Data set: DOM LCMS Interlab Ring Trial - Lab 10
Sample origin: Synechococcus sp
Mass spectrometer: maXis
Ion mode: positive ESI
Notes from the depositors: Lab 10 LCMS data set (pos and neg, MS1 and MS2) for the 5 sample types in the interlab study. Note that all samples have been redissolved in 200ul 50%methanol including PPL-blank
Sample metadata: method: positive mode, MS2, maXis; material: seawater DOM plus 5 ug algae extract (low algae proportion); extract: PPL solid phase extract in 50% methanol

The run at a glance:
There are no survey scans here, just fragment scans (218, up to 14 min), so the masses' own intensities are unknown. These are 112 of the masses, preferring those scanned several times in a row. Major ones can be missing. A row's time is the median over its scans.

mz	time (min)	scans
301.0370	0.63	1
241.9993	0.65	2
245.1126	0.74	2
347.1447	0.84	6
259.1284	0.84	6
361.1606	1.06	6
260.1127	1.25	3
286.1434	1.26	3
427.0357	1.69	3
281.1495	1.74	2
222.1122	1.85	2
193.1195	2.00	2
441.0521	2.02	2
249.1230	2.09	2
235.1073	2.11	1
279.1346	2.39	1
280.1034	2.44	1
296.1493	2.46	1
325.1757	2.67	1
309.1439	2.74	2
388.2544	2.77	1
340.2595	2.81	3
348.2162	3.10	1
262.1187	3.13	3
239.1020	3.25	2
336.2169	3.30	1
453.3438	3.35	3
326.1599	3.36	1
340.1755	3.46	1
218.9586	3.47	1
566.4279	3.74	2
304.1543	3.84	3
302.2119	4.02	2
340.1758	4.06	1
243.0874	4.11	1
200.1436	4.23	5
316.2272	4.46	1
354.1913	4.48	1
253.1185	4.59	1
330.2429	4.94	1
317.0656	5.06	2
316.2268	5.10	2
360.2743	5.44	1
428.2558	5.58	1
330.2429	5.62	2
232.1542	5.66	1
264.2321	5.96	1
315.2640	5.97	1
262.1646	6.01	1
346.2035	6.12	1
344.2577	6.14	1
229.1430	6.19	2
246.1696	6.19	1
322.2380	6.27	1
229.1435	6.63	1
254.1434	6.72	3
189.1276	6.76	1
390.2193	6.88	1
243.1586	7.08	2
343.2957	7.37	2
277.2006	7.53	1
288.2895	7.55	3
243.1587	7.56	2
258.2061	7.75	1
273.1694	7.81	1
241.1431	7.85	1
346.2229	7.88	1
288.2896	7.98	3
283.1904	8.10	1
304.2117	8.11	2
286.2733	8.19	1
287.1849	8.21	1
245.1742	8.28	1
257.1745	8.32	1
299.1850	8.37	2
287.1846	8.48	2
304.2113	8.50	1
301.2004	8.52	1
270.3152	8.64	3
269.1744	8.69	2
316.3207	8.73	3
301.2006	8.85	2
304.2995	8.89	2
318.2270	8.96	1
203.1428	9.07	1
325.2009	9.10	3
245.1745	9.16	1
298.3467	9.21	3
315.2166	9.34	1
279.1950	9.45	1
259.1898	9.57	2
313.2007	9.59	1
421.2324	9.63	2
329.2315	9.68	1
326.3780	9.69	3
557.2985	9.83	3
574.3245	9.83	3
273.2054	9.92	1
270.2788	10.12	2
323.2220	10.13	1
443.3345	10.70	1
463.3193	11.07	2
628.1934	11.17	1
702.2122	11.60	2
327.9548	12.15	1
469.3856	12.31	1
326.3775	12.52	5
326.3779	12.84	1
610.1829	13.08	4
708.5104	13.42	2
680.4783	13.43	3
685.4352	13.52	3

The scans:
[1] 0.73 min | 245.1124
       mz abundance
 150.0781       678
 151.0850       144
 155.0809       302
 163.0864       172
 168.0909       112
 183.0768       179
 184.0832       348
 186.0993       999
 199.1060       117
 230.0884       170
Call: Likely Palythine, COC1=C(NCC(=O)O)CC(O)(CO)CC1=N (C10H16N2O5, [M+H]+). Confidence 0.79. Class: Carboxylic acids and derivatives.
Annotated peaks:
- 230.0884 C9H14N2O5+•
- 184.0832 C8H12N2O3+•
- 183.0768 C8H11N2O3+ loss of C2H6O2
- 163.0864 C9H11N2O+
- 155.0809 C7H11N2O2+ loss of C3H6O3
- 150.0781 C8H10N2O+•
Ranked candidates for C10H16N2O5 [M+H]+:
- 0.79 Palythine, COC1=C(NCC(=O)O)CC(O)(CO)CC1=N
- 0.21 other

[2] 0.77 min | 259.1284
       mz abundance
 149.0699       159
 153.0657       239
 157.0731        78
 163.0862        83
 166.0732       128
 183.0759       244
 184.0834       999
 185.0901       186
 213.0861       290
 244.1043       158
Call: Ion C11H19N2O5+, likely [M+H]+ of C11H18N2O5; structure open. Confidence 0.95.
Annotated peaks:
- 244.1043 C10H16N2O5+•
- 213.0861 C9H13N2O4+ loss of C2H6O
- 184.0834 C8H12N2O3+•
- 183.0759 C8H11N2O3+ loss of C3H8O2
- 166.0732 C8H10N2O2+•
- 163.0862 C9H11N2O+
- 153.0657 C7H9N2O2+
- 149.0699 C8H9N2O+

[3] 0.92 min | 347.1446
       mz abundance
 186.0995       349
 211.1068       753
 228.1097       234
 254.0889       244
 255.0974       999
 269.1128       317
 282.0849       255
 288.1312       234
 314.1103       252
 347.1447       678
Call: Ion C14H23N2O8+, likely [M+H]+ of C14H22N2O8; structure open. Confidence 0.98. Class: Carboxylic acids and derivatives.
Annotated peaks:
- 347.1447 precursor
- 314.1103 C13H18N2O7+•
- 288.1312 C12H20N2O6+•
- 282.0849 C12H14N2O6+•
- 269.1128 C12H17N2O5+ loss of C2H6O3
- 255.0974 C11H15N2O5+ loss of C3H8O3
- 254.0889 C11H14N2O5+•
- 228.1097 C10H16N2O4+•
- 211.1068 C10H15N2O3+

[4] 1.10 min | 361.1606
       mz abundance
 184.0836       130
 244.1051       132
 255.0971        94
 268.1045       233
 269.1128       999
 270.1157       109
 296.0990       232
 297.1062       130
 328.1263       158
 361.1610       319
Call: Ion C15H25N2O8+, likely [M+H]+ of C15H24N2O8; structure open. Confidence 0.95. Class: Carboxylic acids and derivatives.
Annotated peaks:
- 361.1610 precursor
- 328.1263 C14H20N2O7+•
- 297.1062 C13H17N2O6+
- 296.0990 C13H16N2O6+•
- 269.1128 C12H17N2O5+ loss of C3H8O3
- 268.1045 C12H16N2O5+•
- 255.0971 C11H15N2O5+
- 244.1051 C10H16N2O5+•
- 184.0836 C8H12N2O3+•

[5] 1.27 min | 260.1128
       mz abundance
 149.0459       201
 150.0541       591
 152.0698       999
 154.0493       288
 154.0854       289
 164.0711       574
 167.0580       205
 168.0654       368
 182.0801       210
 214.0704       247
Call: [M+H]+ of C11H17NO6; a weak lead is COC(=O)CNC1=C(OC)C(=O)CC(O)(CO)C1 or something close to it. Confidence 0.50.
Annotated peaks:
- 214.0704 C9H12NO5+ loss of C2H6O
- 182.0801 C9H12NO3+ loss of C2H6O3
- 168.0654 C8H10NO3+ loss of C3H8O3
- 167.0580 C8H9NO3+•
- 154.0854 C8H12NO2+
- 154.0493 C7H8NO3+
- 152.0698 C8H10NO2+
- 150.0541 C8H8NO2+
- 149.0459 C8H7NO2+•
Ranked candidates for C11H17NO6 [M+H]+:
- 0.18 COC(=O)CNC1=C(OC)C(=O)CC(O)(CO)C1
- 0.82 other

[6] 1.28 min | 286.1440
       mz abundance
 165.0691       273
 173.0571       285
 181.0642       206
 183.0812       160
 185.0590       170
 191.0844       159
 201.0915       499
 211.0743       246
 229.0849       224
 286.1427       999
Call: Ion C17H20NO3+, likely [M+H]+ of C17H19NO3; structure open.

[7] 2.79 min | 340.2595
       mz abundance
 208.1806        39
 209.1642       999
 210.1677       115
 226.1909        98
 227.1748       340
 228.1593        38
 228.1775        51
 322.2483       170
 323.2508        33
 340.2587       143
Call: [M+H]+ of C18H33N3O3; best candidate, uncertain: O=C1CCCCCNC(=O)CCCCCNC(=O)CCCCCN1. Confidence 0.63.
Annotated peaks:
- 340.2587 precursor
- 322.2483 C18H32N3O2+ loss of H2O
- 227.1748 C12H23N2O2+
- 226.1909 C12H24N3O+
- 209.1642 C12H21N2O+
Ranked candidates for C18H33N3O3 [M+H]+:
- 0.63 O=C1CCCCCNC(=O)CCCCCNC(=O)CCCCCN1
- 0.37 other

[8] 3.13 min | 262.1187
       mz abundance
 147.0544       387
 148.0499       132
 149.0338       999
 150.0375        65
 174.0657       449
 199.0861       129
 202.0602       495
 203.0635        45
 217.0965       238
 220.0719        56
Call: Level 2: Imazapyr | C13H15N3O3 | [M+H]+ | CC(C)C1(C)N=C(c2ncccc2C(=O)O)NC1=O.
Annotated peaks:
- 220.0719 C10H10N3O3+ loss of C3H6
- 217.0965 C12H13N2O2+ loss of CH3NO
- 202.0602 C10H8N3O2+ loss of C3H8O
- 199.0861 C12H11N2O+ loss of CH5NO2
- 174.0657 C9H8N3O+ loss of C4H8O2
- 149.0338 C7H5N2O2+
- 148.0499 C7H6N3O+
- 147.0544 C8H7N2O+

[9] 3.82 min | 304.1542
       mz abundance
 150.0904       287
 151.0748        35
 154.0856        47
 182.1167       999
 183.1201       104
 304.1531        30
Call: Likely Cocaine, COC(=O)C1C(OC(=O)c2ccccc2)CC2CCC1N2C (C17H21NO4, [M+H]+). Confidence 0.80. Class: Benzene and substituted derivatives.
Annotated peaks:
- 304.1531 precursor
- 182.1167 C10H16NO2+
- 154.0856 C8H12NO2+
- 150.0904 C9H12NO+
Ranked candidates for C17H21NO4 [M+H]+:
- 0.80 Cocaine, COC(=O)C1C(OC(=O)c2ccccc2)CC2CCC1N2C
- 0.04 COC(=O)C1(OC(=O)c2ccccc2)CC2CCC(C1)N2C
- 0.16 other

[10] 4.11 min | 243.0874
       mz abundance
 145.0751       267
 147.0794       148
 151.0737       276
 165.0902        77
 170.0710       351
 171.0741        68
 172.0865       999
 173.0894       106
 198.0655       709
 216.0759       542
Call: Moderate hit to lumichrome, Cc1cc2nc3nc(O)nc(O)c3nc2cc1C; C12H10N4O2 as [M+H]+. The formula is firmer than the structure. (Organoheterocyclic compounds > Pteridines and derivatives).
Annotated peaks:
- 216.0759 C11H10N3O2+ loss of HCN
- 198.0655 C11H8N3O+ loss of CH3NO
- 172.0865 C10H10N3+ loss of C2HNO2
- 170.0710 C10H8N3+ loss of C2H3NO2
- 145.0751 C9H9N2+ loss of C3H2N2O2

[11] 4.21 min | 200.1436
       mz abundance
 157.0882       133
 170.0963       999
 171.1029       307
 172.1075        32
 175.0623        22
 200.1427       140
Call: Ion C14H18N+, likely [M+H]+ of C14H17N; structure open. Confidence 0.98. Class: Quinolines and derivatives.
Annotated peaks:
- 200.1427 precursor
- 171.1029 C12H13N+•
- 170.0963 C12H12N+ loss of C2H6
- 157.0882 C11H11N+•

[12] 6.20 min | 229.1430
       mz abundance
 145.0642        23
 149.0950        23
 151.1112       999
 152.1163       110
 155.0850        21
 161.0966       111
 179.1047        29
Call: Ion C12H21O4+, likely [M+H]+ of C12H20O4; structure open. Confidence 0.91.
Annotated peaks:
- 151.1112 C10H15O+ loss of C2H6O3

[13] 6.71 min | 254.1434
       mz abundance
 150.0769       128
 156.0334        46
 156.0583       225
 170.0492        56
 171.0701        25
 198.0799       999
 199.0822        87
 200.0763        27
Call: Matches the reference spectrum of Irgarol. Formula C11H19N5S, ion [M+H]+, structure CSc1nc(NC2CC2)nc(NC(C)(C)C)n1. (Triazines).
Annotated peaks:
- 198.0799 C7H12N5S+ loss of C4H8
- 171.0701 C6H11N4S+ loss of C5H9N
- 170.0492 C5H8N5S+ loss of C6H12
- 156.0583 C6H10N3S+ loss of C5H10N2
- 150.0769 C6H8N5+

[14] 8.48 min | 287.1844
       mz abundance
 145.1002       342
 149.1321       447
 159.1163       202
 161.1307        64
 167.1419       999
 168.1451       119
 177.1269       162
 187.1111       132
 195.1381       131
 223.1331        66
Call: Ion C15H27O5+, likely [M+H]+ of C15H26O5; structure open. Confidence 0.80.
Annotated peaks:
- 223.1331 C13H19O3+
- 195.1381 C12H19O2+ loss of C3H8O3
- 187.1111 C13H15O+
- 177.1269 C12H17O+
- 167.1419 C11H19O+
- 159.1163 C12H15+
- 149.1321 C11H17+
- 145.1002 C11H13+

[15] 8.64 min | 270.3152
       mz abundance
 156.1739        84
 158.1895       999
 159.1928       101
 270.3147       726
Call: Likely Dimethyldioctylammonium, CCCCCCCC[N+](C)(C)CCCCCCCC (C18H40N, [M]+). Confidence 0.83. Class: Organonitrogen compounds.
Annotated peaks:
- 270.3147 precursor
- 158.1895 C10H24N+
- 156.1739 C10H22N+
Ranked candidates for C18H40N [M]+:
- 0.83 Dimethyldioctylammonium, CCCCCCCC[N+](C)(C)CCCCCCCC
- 0.17 other

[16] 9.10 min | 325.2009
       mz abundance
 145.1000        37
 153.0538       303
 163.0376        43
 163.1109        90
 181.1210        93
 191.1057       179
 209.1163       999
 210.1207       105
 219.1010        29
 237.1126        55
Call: Ion C18H29O5+, likely [M+H]+ of C18H28O5; structure open. Confidence 0.97.
Annotated peaks:
- 209.1163 C12H17O3+
- 191.1057 C12H15O2+
- 181.1210 C11H17O2+
- 163.1109 C11H15O+
- 163.0376 C9H7O3+
- 153.0538 C8H9O3+

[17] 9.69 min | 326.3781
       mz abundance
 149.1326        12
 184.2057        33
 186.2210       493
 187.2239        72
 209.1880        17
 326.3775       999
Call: [M]+ of C22H48N: Didecyl-dimethylammonium, CCCCCCCCCC[N+](C)(C)CCCCCCCCCC, or an isomer much like it. Confidence 0.95. Class: Organonitrogen compounds.
Annotated peaks:
- 326.3775 precursor
- 186.2210 C12H28N+
- 184.2057 C12H26N+

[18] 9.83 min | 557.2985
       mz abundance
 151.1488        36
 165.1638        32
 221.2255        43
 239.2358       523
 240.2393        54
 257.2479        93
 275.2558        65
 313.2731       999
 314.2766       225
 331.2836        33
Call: Tentatively the lipid SQMG 16:0 (C25H48O11S, [M+H]+). Confidence 0.65.
Annotated peaks:
- 313.2731 C19H37O3+
- 275.2558 C16H35O3+
- 257.2479 C16H33O2+
- 239.2358 C16H31O+
- 221.2255 C16H29+

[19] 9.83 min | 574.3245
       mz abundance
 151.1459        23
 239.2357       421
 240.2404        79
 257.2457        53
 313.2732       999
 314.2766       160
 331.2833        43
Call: Appears at about the same time as scan 18, and together they fit one molecule, C25H48O11S, as [M+H]+ there and [M+NH4]+ here. Tentatively the lipid SQMG 16:0 (C25H48O11S, [M+NH4]+). Confidence 0.54.
Annotated peaks:
- 331.2833 C19H39O4+
- 313.2732 C19H37O3+
- 257.2457 C16H33O2+
- 239.2357 C16H31O+

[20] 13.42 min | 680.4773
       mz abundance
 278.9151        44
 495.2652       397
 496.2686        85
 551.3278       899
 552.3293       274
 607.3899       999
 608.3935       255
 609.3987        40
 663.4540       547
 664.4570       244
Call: Likely Tris(2,4-di-tert-butylphenyl)phosphate, CC(C)(C)c1ccc(OP(=O)(Oc2ccc(C(C)(C)C)cc2C(C)(C)C)Oc2ccc(C(C)(C)C)cc2C(C)(C)C)c(C(C)(C)C)c1 (C42H63O4P, [M+NH4]+). Confidence 0.80. Class: Organic phosphoric acids and derivatives.
Annotated peaks:
- 663.4540 C42H64O4P+ loss of NH3
- 607.3899 C38H56O4P+ loss of C4H11N
- 551.3278 C34H48O4P+
- 495.2652 C30H40O4P+
Ranked candidates for C42H63O4P [M+NH4]+:
- 0.80 Tris(2,4-di-tert-butylphenyl)phosphate, CC(C)(C)c1ccc(OP(=O)(Oc2ccc(C(C)(C)C)cc2C(C)(C)C)Oc2ccc(C(C)(C)C)cc2C(C)(C)C)c(C(C)(C)C)c1
- 0.20 other

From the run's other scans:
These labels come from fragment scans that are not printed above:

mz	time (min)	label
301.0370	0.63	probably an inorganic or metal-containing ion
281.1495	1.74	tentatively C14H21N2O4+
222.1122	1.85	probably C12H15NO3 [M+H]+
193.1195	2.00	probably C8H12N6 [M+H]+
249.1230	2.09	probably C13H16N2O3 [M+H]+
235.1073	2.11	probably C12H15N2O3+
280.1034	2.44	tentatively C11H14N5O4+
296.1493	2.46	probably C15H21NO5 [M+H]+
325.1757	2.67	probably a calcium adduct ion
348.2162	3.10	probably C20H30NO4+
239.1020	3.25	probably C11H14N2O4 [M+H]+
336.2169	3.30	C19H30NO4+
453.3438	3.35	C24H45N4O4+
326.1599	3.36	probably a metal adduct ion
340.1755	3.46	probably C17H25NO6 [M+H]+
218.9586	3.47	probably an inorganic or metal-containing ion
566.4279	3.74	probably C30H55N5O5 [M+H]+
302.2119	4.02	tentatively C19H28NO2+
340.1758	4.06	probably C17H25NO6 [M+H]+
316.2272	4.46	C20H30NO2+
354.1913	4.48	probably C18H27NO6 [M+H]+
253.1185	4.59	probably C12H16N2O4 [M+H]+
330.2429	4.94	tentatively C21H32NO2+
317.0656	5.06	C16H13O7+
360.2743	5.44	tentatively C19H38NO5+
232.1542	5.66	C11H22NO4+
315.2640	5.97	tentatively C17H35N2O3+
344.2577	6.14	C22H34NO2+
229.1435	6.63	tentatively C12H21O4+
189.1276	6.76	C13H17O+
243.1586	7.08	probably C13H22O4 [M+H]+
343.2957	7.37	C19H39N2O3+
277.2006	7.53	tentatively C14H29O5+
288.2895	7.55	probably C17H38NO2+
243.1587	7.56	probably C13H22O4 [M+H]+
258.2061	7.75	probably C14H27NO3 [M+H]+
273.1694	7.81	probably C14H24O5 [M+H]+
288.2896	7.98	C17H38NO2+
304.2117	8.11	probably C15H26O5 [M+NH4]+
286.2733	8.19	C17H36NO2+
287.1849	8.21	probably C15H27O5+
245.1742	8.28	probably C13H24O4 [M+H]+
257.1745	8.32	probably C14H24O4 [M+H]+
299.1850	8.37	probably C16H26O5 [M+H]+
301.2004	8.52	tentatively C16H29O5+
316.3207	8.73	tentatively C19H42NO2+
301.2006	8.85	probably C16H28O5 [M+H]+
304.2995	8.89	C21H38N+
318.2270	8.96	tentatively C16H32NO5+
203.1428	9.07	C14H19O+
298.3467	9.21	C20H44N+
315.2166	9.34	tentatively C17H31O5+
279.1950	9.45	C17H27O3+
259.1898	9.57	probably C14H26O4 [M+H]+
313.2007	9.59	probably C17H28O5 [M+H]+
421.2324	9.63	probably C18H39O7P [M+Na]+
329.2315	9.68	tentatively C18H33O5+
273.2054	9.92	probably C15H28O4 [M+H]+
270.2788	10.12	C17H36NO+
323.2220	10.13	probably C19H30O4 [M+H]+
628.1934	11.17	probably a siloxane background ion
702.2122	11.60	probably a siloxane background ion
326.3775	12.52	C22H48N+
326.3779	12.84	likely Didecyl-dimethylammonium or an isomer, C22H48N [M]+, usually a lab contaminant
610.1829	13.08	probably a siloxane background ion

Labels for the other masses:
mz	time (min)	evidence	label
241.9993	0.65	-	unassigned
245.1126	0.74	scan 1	likely Palythine, C10H16N2O5 [M+H]+
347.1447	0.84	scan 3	probably C14H22N2O8 [M+H]+
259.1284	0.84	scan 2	probably C11H18N2O5 [M+H]+
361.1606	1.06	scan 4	probably C15H24N2O8 [M+H]+
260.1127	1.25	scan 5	tentatively COC(=O)CNC1=C(OC)C(=O)CC(O)(CO)C1 or an isomer, C11H17NO6 [M+H]+
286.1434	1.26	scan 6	probably C17H19NO3 [M+H]+
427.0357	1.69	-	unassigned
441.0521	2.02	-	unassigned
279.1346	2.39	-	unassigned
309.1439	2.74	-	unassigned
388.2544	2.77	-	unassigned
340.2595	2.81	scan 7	tentatively O=C1CCCCCNC(=O)CCCCCNC(=O)CCCCCN1, C18H33N3O3 [M+H]+, usually a lab contaminant
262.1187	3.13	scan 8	putatively Imazapyr, C13H15N3O3 [M+H]+
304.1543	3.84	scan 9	likely Cocaine, C17H21NO4 [M+H]+
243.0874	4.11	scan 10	tentatively lumichrome or an isomer, C12H10N4O2 [M+H]+
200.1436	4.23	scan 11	probably C14H17N [M+H]+
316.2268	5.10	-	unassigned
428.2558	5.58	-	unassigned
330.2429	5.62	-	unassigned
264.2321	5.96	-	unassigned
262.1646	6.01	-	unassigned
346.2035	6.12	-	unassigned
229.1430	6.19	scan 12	probably C12H20O4 [M+H]+
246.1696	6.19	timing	probably [M+NH4]+ of the molecule that gives 229.1430 (C12H20O4)
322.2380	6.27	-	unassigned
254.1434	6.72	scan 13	putatively Irgarol, C11H19N5S [M+H]+
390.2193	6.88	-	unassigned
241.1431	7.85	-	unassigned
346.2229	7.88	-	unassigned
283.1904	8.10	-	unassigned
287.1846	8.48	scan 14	probably C15H26O5 [M+H]+
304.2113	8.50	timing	probably [M+NH4]+ of the molecule that gives 287.1846 (C15H26O5)
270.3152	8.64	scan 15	likely Dimethyldioctylammonium, C18H40N [M]+, usually a lab contaminant
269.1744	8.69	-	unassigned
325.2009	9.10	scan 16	probably C18H28O5 [M+H]+
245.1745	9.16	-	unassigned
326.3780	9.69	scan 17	Didecyl-dimethylammonium or an isomer, C22H48N [M]+, usually a lab contaminant
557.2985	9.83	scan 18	tentatively SQMG 16:0, C25H48O11S [M+H]+
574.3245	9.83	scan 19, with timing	probably [M+NH4]+ of the molecule that gives 557.2985 (tentatively SQMG 16:0)
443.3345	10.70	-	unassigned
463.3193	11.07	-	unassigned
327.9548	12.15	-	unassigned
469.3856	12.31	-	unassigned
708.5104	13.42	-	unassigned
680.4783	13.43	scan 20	likely Tris(2,4-di-tert-butylphenyl)phosphate, C42H63O4P [M+NH4]+, usually a lab contaminant
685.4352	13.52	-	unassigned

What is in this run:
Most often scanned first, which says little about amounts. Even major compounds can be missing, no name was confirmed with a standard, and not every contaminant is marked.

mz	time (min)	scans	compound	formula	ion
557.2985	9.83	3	tentatively SQMG 16:0	C25H48O11S	[M+H]+
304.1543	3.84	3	likely Cocaine	C17H21NO4	[M+H]+
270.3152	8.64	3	likely Dimethyldioctylammonium, usually a lab contaminant	C18H40N	[M]+
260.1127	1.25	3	tentatively COC(=O)CNC1=C(OC)C(=O)CC(O)(CO)C1 or an isomer	C11H17NO6	[M+H]+
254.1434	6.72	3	putatively Irgarol	C11H19N5S	[M+H]+
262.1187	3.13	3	putatively Imazapyr	C13H15N3O3	[M+H]+
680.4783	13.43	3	likely Tris(2,4-di-tert-butylphenyl)phosphate, usually a lab contaminant	C42H63O4P	[M+NH4]+
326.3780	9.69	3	Didecyl-dimethylammonium or an isomer, usually a lab contaminant	C22H48N	[M]+
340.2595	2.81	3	tentatively O=C1CCCCCNC(=O)CCCCCNC(=O)CCCCCN1, usually a lab contaminant	C18H33N3O3	[M+H]+
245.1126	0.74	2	likely Palythine	C10H16N2O5	[M+H]+
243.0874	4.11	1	tentatively lumichrome or an isomer	C12H10N4O2	[M+H]+